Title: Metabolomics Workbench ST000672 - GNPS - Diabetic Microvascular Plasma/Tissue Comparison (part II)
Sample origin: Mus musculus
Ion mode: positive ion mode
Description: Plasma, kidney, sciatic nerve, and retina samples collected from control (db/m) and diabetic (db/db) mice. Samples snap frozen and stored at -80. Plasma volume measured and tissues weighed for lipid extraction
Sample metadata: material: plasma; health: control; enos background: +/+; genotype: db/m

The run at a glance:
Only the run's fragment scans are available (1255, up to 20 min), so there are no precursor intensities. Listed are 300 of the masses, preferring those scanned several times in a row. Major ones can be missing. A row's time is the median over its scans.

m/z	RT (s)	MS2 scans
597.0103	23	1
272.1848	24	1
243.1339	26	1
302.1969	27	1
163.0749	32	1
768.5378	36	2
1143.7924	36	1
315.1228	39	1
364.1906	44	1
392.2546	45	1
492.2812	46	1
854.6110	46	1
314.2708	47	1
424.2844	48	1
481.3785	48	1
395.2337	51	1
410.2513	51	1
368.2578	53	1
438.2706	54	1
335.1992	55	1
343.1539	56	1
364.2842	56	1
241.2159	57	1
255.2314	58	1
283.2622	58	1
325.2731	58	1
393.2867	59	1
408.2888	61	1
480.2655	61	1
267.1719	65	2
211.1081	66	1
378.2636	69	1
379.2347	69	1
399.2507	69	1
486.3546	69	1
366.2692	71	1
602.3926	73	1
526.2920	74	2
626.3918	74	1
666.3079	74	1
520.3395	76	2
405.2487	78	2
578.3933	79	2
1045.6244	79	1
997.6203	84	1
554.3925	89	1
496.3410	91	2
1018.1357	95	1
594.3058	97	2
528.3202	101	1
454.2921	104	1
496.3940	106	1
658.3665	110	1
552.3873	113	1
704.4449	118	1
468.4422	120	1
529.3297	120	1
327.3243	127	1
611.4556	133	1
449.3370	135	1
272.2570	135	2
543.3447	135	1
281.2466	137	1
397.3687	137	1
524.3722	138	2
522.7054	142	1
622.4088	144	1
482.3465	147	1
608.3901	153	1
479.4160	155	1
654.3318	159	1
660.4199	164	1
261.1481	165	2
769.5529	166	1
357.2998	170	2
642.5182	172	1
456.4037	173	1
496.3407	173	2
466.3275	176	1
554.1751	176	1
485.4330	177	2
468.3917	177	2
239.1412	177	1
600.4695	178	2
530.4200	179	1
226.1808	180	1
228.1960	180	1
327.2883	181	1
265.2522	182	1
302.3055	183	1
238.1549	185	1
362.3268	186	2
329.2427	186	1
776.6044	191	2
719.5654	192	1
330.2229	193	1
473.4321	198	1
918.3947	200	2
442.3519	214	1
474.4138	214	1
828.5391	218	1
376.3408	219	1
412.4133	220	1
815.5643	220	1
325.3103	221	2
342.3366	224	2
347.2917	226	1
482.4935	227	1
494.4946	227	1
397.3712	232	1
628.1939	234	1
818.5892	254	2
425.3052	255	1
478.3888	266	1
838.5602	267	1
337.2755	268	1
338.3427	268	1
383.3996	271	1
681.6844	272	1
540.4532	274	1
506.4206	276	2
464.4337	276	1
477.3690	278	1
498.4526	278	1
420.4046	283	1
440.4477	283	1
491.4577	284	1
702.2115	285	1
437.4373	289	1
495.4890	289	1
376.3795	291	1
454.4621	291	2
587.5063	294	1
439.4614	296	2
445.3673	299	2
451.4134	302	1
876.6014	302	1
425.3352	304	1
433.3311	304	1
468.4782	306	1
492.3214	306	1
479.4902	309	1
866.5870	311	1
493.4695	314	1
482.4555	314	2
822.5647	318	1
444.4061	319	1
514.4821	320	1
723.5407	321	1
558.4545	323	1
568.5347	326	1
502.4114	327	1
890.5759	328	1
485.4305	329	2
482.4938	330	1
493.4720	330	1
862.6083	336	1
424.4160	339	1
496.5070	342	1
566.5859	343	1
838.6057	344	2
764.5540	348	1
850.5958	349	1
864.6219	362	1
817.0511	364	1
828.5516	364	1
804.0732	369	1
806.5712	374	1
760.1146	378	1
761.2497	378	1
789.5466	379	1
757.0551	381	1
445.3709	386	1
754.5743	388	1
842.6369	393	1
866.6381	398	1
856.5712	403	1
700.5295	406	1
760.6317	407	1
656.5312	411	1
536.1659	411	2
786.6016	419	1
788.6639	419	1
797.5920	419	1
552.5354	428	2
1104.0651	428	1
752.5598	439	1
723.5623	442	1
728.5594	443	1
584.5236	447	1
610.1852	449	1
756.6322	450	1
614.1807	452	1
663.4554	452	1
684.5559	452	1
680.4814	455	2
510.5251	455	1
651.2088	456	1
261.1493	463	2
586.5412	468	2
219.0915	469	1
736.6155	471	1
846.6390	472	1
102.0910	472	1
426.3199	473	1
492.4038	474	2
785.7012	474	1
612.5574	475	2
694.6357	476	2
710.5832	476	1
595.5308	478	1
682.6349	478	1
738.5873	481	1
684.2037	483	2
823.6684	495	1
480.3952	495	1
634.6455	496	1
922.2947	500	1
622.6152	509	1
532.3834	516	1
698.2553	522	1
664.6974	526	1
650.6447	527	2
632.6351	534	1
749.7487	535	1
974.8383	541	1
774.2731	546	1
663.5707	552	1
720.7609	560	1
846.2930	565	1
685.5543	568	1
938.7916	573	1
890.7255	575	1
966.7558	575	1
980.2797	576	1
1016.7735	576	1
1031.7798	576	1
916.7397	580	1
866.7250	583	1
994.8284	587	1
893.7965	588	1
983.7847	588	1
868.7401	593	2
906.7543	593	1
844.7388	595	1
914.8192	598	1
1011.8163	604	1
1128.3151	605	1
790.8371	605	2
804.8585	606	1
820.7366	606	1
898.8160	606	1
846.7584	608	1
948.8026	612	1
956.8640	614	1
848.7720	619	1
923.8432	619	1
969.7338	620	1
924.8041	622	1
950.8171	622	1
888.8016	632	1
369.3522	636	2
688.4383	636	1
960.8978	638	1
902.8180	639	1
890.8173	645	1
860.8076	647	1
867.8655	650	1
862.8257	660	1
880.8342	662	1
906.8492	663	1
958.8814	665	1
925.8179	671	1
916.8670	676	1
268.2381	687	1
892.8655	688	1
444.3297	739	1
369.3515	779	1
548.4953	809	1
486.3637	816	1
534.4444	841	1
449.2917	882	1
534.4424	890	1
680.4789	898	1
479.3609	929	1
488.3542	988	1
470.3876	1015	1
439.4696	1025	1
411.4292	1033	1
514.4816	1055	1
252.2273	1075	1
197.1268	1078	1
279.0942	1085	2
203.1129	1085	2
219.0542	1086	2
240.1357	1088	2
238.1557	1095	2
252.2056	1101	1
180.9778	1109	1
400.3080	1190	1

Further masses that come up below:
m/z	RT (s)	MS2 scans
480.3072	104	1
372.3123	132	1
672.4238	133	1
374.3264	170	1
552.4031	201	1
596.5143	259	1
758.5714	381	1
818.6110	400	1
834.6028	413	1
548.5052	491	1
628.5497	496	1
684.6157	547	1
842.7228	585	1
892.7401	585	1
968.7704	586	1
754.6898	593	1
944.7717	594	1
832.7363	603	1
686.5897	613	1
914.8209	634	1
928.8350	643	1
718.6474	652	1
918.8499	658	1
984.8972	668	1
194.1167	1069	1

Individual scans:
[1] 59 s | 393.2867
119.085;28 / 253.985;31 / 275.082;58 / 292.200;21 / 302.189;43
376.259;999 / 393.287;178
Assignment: Tentatively CC(C)(C)C(=O)Nc1cc(NC(=O)C(C)(C)C)cc(NC(=O)C(C)(C)C)c1 (C21H33N3O3, [M+NH4]+). A better scan would help confirm this.
Fragment ions: 393.287: C21H37N4O3+ precursor; 376.259: C21H34N3O3+ loss of NH3
Candidates for C21H33N3O3 [M+NH4]+, with the chance of each: CC(C)(C)C(=O)Nc1cc(NC(=O)C(C)(C)C)cc(NC(=O)C(C)(C)C)c1 (0.60); N-[3,5-bis(2-methylbutanoylamino)phenyl]-2-methylbutanamide, CCC(C)C(=O)Nc1cc(NC(=O)C(C)CC)cc(NC(=O)C(C)CC)c1 (0.04); other (0.36)

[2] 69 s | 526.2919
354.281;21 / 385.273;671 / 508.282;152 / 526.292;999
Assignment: [M+H]+ of LPE 22:6, C27H44NO7P (rule-based lipid annotation).
Fragment ions: 526.292: C27H45NO7P+ precursor; 508.282: C27H43NO6P+ loss of H2O

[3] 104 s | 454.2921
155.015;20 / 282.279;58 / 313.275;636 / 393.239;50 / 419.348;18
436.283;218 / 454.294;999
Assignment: [M+H]+ of LPE 16:0, C21H44NO7P (rule-based lipid annotation). Branching and the place of the chain on the backbone are not determined.
Fragment ions: 454.294: C21H45NO7P+ precursor; 436.283: C21H43NO6P+ loss of H2O; 313.275: C19H37O3+; 282.279: C18H36NO+

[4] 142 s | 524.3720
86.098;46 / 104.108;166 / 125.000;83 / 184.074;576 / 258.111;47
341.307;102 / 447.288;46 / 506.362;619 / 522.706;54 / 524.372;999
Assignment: Fragments are those of a lysophosphatidylcholine. Mass fits LPC 18:0, C26H54NO7P, as [M+H]+. Branching and the place of the chain on the backbone are not determined.
Fragment ions: 524.372: C26H55NO7P+ precursor; 506.362: C26H53NO6P+ loss of H2O; 447.288: C23H44O6P+; 341.307: C21H41O3+; 258.111: C8H21NO6P+; 184.074: C5H15NO4P+; 125.000: C2H6O4P+; 104.108: C5H14NO+

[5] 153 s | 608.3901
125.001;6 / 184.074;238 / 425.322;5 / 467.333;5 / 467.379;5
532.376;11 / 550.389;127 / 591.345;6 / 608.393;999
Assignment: A weak lead: PC 22:1;O, C30H58NO9P, [M+H]+.
Fragment ions: 608.393: C30H59NO9P+ precursor; 550.389: C28H57NO7P+ loss of C2H2O2; 532.376: C28H55NO6P+ loss of C2H4O3; 184.074: C5H15NO4P+

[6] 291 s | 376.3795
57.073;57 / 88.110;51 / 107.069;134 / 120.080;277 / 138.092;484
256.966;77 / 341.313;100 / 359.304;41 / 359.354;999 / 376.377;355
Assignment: Tentatively 2-(2-octadecoxyethoxy)ethanol, CCCCCCCCCCCCCCCCCCOCCOCCO or a related isomer (C22H46O3, [M+NH4]+). A better scan would help confirm this.
Fragment ions: 376.377: C22H50NO3+ precursor; 359.354: C22H47O3+ loss of NH3

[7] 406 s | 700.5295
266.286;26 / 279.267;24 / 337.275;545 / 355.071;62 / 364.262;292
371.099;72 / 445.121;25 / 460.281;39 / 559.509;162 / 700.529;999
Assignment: A weak lead: PE O-34:3, C39H74NO7P, [M+H]+.
Fragment ions: 700.529: C39H75NO7P+ precursor; 559.509: C37H67O3+; 460.281: C23H43NO6P+; 364.262: C18H39NO4P+; 337.275: C21H37O3+; 279.267: C19H35O+; 266.286: C18H36N+

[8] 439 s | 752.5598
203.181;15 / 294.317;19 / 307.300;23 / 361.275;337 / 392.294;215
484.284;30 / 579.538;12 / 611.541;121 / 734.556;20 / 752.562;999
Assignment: Lipid PE O-38:5 (C43H78NO7P, [M+H]+); chains and positions are not fixed.
Fragment ions: 752.562: C43H79NO7P+ precursor; 734.556: C43H77NO6P+ loss of H2O; 611.541: C41H71O3+; 484.284: C25H43NO6P+; 361.275: C23H37O3+; 307.300: C21H39O+; 294.317: C20H40N+; 203.181: C15H23+

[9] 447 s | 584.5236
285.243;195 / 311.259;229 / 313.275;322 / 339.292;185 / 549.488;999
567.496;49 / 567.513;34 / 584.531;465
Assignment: DG 32:1, C35H66O5, [M+NH4]+; diacylglycerol by its class-specific fragments.
Fragment ions: 584.531: C35H70NO5+ precursor; 549.488: C35H65O4+ loss of H2O + NH3; 339.292: C21H39O3+; 313.275: C19H37O3+; 311.259: C19H35O3+; 285.243: C17H33O3+

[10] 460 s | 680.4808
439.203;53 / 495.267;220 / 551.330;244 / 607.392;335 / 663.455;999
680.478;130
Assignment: Likely Tris(2,4-di-tert-butylphenyl)phosphate, CC(C)(C)c1ccc(OP(=O)(Oc2ccc(C(C)(C)C)cc2C(C)(C)C)Oc2ccc(C(C)(C)C)cc2C(C)(C)C)c(C(C)(C)C)c1 or a close isomer (C42H63O4P, [M+NH4]+).
Fragment ions: 680.478: C42H67NO4P+ precursor; 663.455: C42H64O4P+ loss of NH3; 607.392: C38H56O4P+ loss of C4H11N; 551.330: C34H48O4P+; 495.267: C30H40O4P+; 439.203: C26H32O4P+
Candidates for C42H63O4P [M+NH4]+, with the chance of each: Tris(2,4-di-tert-butylphenyl)phosphate, CC(C)(C)c1ccc(OP(=O)(Oc2ccc(C(C)(C)C)cc2C(C)(C)C)Oc2ccc(C(C)(C)C)cc2C(C)(C)C)c(C(C)(C)C)c1 (0.37); tris(3,5-ditert-butylphenyl) phosphate, CC(C)(C)c1cc(OP(=O)(Oc2cc(C(C)(C)C)cc(C(C)(C)C)c2)Oc2cc(C(C)(C)C)cc(C(C)(C)C)c2)cc(C(C)(C)C)c1 (0.04); other (0.59)

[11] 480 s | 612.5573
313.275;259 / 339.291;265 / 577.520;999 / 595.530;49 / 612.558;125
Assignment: Fragments are those of a diacylglycerol. Mass fits DG 16:0_18:1, C37H70O5, as [M+NH4]+.
Fragment ions: 612.558: C37H74NO5+ precursor; 595.530: C37H71O5+ loss of NH3; 577.520: C37H69O4+ loss of H2O + NH3; 339.291: C21H39O3+; 313.275: C19H37O3+

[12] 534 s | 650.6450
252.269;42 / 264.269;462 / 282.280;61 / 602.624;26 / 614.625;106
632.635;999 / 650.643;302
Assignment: Level 3: Cer 18:1;O2/24:0 | C42H83NO3 | [M+H]+.
Fragment ions: 650.643: C42H84NO3+ precursor; 632.635: C42H82NO2+ loss of H2O; 614.625: C42H80NO+ loss of 2 H2O; 282.280: C18H36NO+; 264.269: C18H34N+; 252.269: C17H34N+

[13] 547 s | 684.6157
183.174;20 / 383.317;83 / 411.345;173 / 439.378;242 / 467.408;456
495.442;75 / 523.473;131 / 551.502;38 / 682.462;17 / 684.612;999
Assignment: Level 3: TG 38:0 | C41H78O6 | [M+NH4]+.
Fragment ions: 684.612: C41H82NO6+ precursor; 551.502: C35H67O4+; 523.473: C33H63O4+; 495.442: C31H59O4+; 439.378: C27H51O4+; 383.317: C23H43O4+; 183.174: C12H23O+

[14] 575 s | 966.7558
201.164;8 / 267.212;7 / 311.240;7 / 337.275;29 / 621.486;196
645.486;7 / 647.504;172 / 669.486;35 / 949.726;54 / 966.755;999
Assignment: [M+NH4]+ of TG 60:13, C63H96O6 (rule-based lipid annotation).
Fragment ions: 966.755: C63H100NO6+ precursor; 949.726: C63H97O6+ loss of NH3; 669.486: C45H65O4+; 647.504: C43H67O4+; 621.486: C41H65O4+; 337.275: C21H37O3+; 201.164: C15H21+

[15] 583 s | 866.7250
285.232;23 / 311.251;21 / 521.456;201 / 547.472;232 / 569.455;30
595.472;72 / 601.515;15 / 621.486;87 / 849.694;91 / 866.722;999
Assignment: triacylglycerol; TG 52:7; C55H92O6; [M+NH4]+.
Fragment ions: 866.722: C55H96NO6+ precursor; 849.694: C55H93O6+ loss of NH3; 621.486: C41H65O4+; 595.472: C39H63O4+; 569.455: C37H61O4+; 547.472: C35H63O4+; 521.456: C33H61O4+

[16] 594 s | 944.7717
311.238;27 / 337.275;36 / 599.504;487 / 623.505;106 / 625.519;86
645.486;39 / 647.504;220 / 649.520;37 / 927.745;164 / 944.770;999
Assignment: Level 3: TG 58:10 | C61H98O6 | [M+NH4]+.
Fragment ions: 944.770: C61H102NO6+ precursor; 927.745: C61H99O6+ loss of NH3; 649.520: C43H69O4+; 647.504: C43H67O4+; 645.486: C43H65O4+; 625.519: C41H69O4+; 623.505: C41H67O4+; 599.504: C39H67O4+; 337.275: C21H37O3+; 311.238: C22H31O+

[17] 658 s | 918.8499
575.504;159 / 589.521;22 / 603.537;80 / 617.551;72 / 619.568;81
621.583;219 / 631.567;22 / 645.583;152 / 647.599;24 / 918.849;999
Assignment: Lipid: TG 55:2 (C58H108O6, [M+NH4]+).
Fragment ions: 918.849: C58H112NO6+ precursor; 647.599: C42H79O4+; 645.583: C42H77O4+; 631.567: C41H75O4+; 621.583: C40H77O4+; 619.568: C40H75O4+; 617.551: C40H73O4+; 603.537: C39H71O4+; 589.521: C38H69O4+; 575.504: C37H67O4+

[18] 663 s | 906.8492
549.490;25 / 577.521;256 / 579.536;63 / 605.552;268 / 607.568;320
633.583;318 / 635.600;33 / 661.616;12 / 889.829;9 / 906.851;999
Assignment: triacylglycerol; TG 54:1; C57H108O6; [M+NH4]+. Only the total of carbons and double bonds is known.
Fragment ions: 906.851: C57H112NO6+ precursor; 635.600: C41H79O4+; 633.583: C41H77O4+; 607.568: C39H75O4+; 605.552: C39H73O4+; 579.536: C37H71O4+; 577.521: C37H69O4+; 549.490: C35H65O4+

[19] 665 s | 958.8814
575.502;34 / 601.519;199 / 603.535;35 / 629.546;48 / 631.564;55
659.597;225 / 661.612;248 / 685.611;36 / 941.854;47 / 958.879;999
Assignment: [M+NH4]+ of TG 58:3, C61H112O6 (rule-based lipid annotation).
Fragment ions: 958.879: C61H116NO6+ precursor; 941.854: C61H113O6+ loss of NH3; 685.611: C45H81O4+; 661.612: C43H81O4+; 659.597: C43H79O4+; 631.564: C41H75O4+; 603.535: C39H71O4+; 601.519: C39H69O4+; 575.502: C37H67O4+

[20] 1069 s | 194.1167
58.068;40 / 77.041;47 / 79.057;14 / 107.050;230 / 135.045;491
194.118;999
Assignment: Tentatively (4-carboxyphenyl)methyl-trimethylazanium, C[N+](C)(C)Cc1ccc(C(=O)O)cc1 (C11H16NO2, [M]+).
Fragment ions: 194.118: C11H16NO2+ precursor; 135.045: C8H7O2+ loss of C3H9N; 107.050: C7H7O+ loss of C4H9NO
Candidates for C11H16NO2 [M]+, with the chance of each: (4-carboxyphenyl)methyl-trimethylazanium, C[N+](C)(C)Cc1ccc(C(=O)O)cc1 (0.56); (3-carboxyphenyl)methyl-trimethylazanium, C[N+](C)(C)Cc1cccc(C(=O)O)c1 (0.06); other (0.38)

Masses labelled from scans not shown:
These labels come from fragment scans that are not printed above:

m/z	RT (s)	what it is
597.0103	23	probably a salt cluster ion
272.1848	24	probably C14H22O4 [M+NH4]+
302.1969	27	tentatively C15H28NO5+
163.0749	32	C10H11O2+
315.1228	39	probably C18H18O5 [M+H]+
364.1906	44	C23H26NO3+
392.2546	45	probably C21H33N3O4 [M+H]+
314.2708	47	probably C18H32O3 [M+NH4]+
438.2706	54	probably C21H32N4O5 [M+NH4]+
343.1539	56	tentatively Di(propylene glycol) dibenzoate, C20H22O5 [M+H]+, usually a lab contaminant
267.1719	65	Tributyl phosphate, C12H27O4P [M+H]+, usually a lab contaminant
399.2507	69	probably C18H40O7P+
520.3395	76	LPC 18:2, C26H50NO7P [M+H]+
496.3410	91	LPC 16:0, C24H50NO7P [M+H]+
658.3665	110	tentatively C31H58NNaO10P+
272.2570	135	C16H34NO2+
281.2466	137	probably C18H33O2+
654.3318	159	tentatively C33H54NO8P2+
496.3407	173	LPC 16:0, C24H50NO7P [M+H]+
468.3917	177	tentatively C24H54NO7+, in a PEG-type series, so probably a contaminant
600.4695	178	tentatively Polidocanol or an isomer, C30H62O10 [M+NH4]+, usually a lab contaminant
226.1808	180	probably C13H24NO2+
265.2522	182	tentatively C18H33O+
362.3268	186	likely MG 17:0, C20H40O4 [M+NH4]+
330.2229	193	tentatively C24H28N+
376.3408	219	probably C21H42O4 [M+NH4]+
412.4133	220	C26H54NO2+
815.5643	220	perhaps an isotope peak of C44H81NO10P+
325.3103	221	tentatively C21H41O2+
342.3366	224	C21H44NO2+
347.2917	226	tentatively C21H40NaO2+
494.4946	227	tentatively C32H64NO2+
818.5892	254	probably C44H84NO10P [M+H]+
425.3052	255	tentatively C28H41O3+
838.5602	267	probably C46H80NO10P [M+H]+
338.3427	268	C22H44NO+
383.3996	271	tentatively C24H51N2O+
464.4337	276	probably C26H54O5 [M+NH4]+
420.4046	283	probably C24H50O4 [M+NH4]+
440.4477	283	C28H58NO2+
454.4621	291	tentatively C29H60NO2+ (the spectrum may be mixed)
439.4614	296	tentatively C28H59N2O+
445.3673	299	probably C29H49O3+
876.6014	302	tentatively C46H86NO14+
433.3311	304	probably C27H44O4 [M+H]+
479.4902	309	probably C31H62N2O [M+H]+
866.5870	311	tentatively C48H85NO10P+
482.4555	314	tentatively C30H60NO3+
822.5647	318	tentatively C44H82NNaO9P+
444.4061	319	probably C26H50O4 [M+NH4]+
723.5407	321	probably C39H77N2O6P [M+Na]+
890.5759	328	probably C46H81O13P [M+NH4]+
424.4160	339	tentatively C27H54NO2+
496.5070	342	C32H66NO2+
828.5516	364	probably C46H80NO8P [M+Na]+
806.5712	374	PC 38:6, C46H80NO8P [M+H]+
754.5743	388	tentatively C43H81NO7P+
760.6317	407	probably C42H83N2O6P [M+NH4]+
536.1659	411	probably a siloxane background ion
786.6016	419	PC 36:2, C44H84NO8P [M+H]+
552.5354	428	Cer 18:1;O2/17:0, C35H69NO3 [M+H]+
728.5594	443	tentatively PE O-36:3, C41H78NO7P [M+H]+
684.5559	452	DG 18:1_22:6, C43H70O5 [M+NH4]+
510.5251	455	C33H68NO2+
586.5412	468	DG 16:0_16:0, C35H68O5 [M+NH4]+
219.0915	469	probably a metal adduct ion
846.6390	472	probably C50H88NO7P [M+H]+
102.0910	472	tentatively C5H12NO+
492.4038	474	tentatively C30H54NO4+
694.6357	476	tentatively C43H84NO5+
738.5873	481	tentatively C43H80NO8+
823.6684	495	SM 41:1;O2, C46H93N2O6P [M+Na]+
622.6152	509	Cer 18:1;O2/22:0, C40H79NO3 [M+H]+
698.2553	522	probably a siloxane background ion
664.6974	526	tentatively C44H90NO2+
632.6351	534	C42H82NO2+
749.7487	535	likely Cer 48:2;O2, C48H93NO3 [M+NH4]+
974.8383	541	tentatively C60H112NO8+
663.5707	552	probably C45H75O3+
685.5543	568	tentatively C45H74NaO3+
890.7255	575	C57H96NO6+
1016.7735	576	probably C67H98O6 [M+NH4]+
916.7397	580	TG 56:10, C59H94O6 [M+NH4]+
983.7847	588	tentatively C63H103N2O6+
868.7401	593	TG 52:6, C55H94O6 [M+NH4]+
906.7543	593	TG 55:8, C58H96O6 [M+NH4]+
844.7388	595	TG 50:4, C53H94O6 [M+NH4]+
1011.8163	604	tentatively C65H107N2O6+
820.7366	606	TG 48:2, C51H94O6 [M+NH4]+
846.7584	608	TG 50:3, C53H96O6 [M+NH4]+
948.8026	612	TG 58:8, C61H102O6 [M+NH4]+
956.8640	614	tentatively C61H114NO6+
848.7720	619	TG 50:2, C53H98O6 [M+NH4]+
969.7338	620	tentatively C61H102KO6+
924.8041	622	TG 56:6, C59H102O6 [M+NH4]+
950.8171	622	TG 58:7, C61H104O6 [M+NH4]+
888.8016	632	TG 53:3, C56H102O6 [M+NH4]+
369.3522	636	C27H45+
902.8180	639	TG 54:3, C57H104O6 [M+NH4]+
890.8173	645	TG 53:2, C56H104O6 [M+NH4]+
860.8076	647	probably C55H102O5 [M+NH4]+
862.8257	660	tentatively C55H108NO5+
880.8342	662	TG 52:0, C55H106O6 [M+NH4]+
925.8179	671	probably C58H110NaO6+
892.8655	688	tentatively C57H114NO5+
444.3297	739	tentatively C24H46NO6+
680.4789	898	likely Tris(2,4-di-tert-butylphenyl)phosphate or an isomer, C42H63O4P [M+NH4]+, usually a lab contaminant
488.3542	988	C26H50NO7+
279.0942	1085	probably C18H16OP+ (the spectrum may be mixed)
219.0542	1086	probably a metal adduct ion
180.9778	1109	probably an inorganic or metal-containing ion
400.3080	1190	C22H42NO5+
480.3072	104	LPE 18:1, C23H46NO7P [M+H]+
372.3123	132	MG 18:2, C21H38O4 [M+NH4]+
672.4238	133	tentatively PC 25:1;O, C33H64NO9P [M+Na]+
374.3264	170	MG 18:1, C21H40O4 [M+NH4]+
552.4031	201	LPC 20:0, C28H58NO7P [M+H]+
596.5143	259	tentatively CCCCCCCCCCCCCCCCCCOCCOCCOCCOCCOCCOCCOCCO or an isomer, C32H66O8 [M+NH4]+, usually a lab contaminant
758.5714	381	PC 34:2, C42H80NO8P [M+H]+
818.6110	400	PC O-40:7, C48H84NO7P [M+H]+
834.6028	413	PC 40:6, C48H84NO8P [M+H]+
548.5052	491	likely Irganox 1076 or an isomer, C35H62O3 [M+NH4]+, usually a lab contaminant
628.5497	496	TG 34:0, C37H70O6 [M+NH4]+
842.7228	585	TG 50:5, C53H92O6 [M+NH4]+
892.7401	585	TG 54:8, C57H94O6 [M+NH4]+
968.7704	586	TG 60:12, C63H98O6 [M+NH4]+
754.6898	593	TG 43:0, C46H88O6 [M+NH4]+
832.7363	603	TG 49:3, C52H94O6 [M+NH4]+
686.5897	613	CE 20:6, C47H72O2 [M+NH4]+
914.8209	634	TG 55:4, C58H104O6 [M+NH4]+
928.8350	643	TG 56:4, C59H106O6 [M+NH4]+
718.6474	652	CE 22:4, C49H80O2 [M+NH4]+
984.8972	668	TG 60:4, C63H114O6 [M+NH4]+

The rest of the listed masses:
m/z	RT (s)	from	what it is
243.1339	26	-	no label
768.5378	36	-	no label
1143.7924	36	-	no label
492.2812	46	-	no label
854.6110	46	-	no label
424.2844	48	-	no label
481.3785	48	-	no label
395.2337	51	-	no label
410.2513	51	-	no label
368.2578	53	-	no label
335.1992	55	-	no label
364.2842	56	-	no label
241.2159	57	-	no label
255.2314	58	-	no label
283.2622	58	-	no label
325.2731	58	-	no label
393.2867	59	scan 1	tentatively CC(C)(C)C(=O)Nc1cc(NC(=O)C(C)(C)C)cc(NC(=O)C(C)(C)C)c1, C21H33N3O3 [M+NH4]+, usually a lab contaminant
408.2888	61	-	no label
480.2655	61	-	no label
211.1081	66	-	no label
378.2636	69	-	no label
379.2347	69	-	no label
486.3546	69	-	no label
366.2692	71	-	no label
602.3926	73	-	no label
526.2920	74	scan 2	LPE 22:6, C27H44NO7P [M+H]+
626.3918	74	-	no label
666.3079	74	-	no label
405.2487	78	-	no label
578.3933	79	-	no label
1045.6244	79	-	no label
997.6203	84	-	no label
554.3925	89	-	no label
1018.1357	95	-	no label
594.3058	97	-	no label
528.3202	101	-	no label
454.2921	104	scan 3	LPE 16:0, C21H44NO7P [M+H]+
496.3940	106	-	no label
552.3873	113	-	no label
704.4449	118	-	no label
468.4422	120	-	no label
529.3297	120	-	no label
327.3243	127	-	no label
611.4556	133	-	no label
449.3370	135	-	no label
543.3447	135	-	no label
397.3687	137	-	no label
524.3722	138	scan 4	LPC 18:0, C26H54NO7P [M+H]+
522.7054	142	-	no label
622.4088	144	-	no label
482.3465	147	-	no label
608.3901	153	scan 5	tentatively PC 22:1;O, C30H58NO9P [M+H]+
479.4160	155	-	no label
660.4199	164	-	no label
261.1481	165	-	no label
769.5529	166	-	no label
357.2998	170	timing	probably [M+H]+ of the molecule that gives 374.3264 (MG 18:1)
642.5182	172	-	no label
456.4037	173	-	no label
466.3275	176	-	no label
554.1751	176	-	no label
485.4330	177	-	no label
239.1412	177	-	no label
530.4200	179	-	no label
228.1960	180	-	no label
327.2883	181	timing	probably [M+H-H2O]+ of the molecule that gives 362.3268 (likely MG 17:0)
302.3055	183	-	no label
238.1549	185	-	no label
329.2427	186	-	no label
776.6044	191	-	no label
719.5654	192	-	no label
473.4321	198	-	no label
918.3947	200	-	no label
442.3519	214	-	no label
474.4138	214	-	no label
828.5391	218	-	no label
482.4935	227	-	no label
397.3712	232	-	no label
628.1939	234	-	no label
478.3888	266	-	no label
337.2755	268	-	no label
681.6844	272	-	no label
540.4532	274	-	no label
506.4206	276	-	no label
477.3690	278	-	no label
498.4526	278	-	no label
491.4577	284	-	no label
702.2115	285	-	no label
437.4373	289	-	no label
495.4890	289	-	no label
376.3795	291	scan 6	tentatively 2-(2-octadecoxyethoxy)ethanol or an isomer, C22H46O3 [M+NH4]+, usually a lab contaminant
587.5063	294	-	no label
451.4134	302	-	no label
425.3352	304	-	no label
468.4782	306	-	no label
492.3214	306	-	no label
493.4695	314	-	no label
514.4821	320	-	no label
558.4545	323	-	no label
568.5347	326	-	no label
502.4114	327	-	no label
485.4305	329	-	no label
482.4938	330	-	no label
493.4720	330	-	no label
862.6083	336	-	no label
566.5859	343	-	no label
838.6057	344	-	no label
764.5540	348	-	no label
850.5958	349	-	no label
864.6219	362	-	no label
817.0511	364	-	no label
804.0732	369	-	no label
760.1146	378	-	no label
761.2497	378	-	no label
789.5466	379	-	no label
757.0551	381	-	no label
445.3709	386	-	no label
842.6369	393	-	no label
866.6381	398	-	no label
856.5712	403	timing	probably [M+K]+ of the molecule that gives 818.6110 (PC O-40:7)
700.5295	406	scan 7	tentatively PE O-34:3, C39H74NO7P [M+H]+
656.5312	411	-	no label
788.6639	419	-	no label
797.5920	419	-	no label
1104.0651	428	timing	probably [2M+H]+ of the molecule that gives 552.5354 (Cer 18:1;O2/17:0)
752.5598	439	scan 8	PE O-38:5, C43H78NO7P [M+H]+
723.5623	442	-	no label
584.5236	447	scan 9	DG 32:1, C35H66O5 [M+NH4]+
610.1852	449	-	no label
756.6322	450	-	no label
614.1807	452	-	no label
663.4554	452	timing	probably [M+H]+ of the molecule that gives 680.4814 (likely Tris(2,4-di-tert-butylphenyl)phosphate or an isomer), usually a lab contaminant
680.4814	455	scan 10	likely Tris(2,4-di-tert-butylphenyl)phosphate or an isomer, C42H63O4P [M+NH4]+, usually a lab contaminant
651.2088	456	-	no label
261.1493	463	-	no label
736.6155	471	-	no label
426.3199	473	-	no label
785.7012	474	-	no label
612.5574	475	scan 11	DG 16:0_18:1, C37H70O5 [M+NH4]+
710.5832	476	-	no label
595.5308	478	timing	probably [M+H]+ of the molecule that gives 612.5574 (DG 16:0_18:1)
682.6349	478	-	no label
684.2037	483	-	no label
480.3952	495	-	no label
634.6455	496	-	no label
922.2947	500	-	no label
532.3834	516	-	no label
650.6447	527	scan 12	Cer 18:1;O2/24:0, C42H83NO3 [M+H]+
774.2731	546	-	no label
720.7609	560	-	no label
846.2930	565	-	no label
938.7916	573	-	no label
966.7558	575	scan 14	TG 60:13, C63H96O6 [M+NH4]+
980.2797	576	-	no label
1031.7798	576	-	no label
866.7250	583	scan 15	TG 52:7, C55H92O6 [M+NH4]+
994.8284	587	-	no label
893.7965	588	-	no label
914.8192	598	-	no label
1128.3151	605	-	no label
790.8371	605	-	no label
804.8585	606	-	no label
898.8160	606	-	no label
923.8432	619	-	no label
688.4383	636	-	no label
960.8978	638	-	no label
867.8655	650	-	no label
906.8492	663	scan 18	TG 54:1, C57H108O6 [M+NH4]+
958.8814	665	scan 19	TG 58:3, C61H112O6 [M+NH4]+
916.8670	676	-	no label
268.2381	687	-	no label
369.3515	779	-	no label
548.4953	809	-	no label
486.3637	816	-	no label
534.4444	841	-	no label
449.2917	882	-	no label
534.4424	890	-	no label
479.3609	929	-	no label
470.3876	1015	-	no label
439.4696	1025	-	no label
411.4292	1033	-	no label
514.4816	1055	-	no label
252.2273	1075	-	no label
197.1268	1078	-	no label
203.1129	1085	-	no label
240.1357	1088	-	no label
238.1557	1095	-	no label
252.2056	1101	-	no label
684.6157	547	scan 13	TG 38:0, C41H78O6 [M+NH4]+
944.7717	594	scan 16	TG 58:10, C61H98O6 [M+NH4]+
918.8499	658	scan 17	TG 55:2, C58H108O6 [M+NH4]+
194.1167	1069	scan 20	tentatively (4-carboxyphenyl)methyl-trimethylazanium, C11H16NO2 [M]+, usually a lab contaminant

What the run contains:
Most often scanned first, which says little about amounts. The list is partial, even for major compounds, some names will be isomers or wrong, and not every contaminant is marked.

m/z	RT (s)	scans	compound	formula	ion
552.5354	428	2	Cer 18:1;O2/17:0	C35H69NO3	[M+H]+
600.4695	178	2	tentatively Polidocanol or an isomer, usually a lab contaminant	C30H62O10	[M+NH4]+
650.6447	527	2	Cer 18:1;O2/24:0	C42H83NO3	[M+H]+
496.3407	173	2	LPC 16:0	C24H50NO7P	[M+H]+
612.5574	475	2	DG 16:0_18:1	C37H70O5	[M+NH4]+
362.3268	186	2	likely MG 17:0	C20H40O4	[M+NH4]+
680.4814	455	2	likely Tris(2,4-di-tert-butylphenyl)phosphate or an isomer, usually a lab contaminant	C42H63O4P	[M+NH4]+
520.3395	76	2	LPC 18:2	C26H50NO7P	[M+H]+
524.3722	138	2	LPC 18:0	C26H54NO7P	[M+H]+
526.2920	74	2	LPE 22:6	C27H44NO7P	[M+H]+
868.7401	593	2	TG 52:6	C55H94O6	[M+NH4]+
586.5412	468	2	DG 16:0_16:0	C35H68O5	[M+NH4]+
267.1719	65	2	Tributyl phosphate, usually a lab contaminant	C12H27O4P	[M+H]+
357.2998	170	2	MG 18:1	C21H40O4	probably [M+H]+
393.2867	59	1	tentatively CC(C)(C)C(=O)Nc1cc(NC(=O)C(C)(C)C)cc(NC(=O)C(C)(C)C)c1, usually a lab contaminant	C21H33N3O3	[M+NH4]+
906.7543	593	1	TG 55:8	C58H96O6	[M+NH4]+
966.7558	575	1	TG 60:13	C63H96O6	[M+NH4]+
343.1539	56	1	tentatively Di(propylene glycol) dibenzoate, usually a lab contaminant	C20H22O5	[M+H]+
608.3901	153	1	tentatively PC 22:1;O	C30H58NO9P	[M+H]+
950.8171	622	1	TG 58:7	C61H104O6	[M+NH4]+
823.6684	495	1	SM 41:1;O2	C46H93N2O6P	[M+Na]+
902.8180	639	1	TG 54:3	C57H104O6	[M+NH4]+
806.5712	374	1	PC 38:6	C46H80NO8P	[M+H]+
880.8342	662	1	TG 52:0	C55H106O6	[M+NH4]+
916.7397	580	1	TG 56:10	C59H94O6	[M+NH4]+
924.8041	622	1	TG 56:6	C59H102O6	[M+NH4]+
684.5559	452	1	DG 18:1_22:6	C43H70O5	[M+NH4]+
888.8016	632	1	TG 53:3	C56H102O6	[M+NH4]+
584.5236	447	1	DG 32:1	C35H66O5	[M+NH4]+
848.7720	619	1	TG 50:2	C53H98O6	[M+NH4]+
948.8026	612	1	TG 58:8	C61H102O6	[M+NH4]+
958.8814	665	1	TG 58:3	C61H112O6	[M+NH4]+
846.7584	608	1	TG 50:3	C53H96O6	[M+NH4]+
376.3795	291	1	tentatively 2-(2-octadecoxyethoxy)ethanol or an isomer, usually a lab contaminant	C22H46O3	[M+NH4]+
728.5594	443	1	tentatively PE O-36:3	C41H78NO7P	[M+H]+
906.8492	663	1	TG 54:1	C57H108O6	[M+NH4]+
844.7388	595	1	TG 50:4	C53H94O6	[M+NH4]+
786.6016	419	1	PC 36:2	C44H84NO8P	[M+H]+
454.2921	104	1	LPE 16:0	C21H44NO7P	[M+H]+
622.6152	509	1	Cer 18:1;O2/22:0	C40H79NO3	[M+H]+
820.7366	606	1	TG 48:2	C51H94O6	[M+NH4]+
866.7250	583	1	TG 52:7	C55H92O6	[M+NH4]+
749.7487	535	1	likely Cer 48:2;O2	C48H93NO3	[M+NH4]+
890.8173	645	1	TG 53:2	C56H104O6	[M+NH4]+
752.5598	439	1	PE O-38:5	C43H78NO7P	[M+H]+
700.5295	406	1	tentatively PE O-34:3	C39H74NO7P	[M+H]+
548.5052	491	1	likely Irganox 1076 or an isomer, usually a lab contaminant	C35H62O3	[M+NH4]+
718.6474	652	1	CE 22:4	C49H80O2	[M+NH4]+
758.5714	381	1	PC 34:2	C42H80NO8P	[M+H]+
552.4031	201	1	LPC 20:0	C28H58NO7P	[M+H]+
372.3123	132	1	MG 18:2	C21H38O4	[M+NH4]+
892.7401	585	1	TG 54:8	C57H94O6	[M+NH4]+
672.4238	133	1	tentatively PC 25:1;O	C33H64NO9P	[M+Na]+
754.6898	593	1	TG 43:0	C46H88O6	[M+NH4]+
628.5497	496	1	TG 34:0	C37H70O6	[M+NH4]+
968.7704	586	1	TG 60:12	C63H98O6	[M+NH4]+
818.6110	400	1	PC O-40:7	C48H84NO7P	[M+H]+
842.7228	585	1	TG 50:5	C53H92O6	[M+NH4]+
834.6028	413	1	PC 40:6	C48H84NO8P	[M+H]+
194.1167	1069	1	tentatively (4-carboxyphenyl)methyl-trimethylazanium, usually a lab contaminant	C11H16NO2	[M]+
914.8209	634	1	TG 55:4	C58H104O6	[M+NH4]+
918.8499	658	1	TG 55:2	C58H108O6	[M+NH4]+
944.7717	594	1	TG 58:10	C61H98O6	[M+NH4]+
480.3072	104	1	LPE 18:1	C23H46NO7P	[M+H]+
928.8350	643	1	TG 56:4	C59H106O6	[M+NH4]+
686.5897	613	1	CE 20:6	C47H72O2	[M+NH4]+
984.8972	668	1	TG 60:4	C63H114O6	[M+NH4]+
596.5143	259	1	tentatively CCCCCCCCCCCCCCCCCCOCCOCCOCCOCCOCCOCCOCCO or an isomer, usually a lab contaminant	C32H66O8	[M+NH4]+
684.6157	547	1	TG 38:0	C41H78O6	[M+NH4]+
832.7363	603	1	TG 49:3	C52H94O6	[M+NH4]+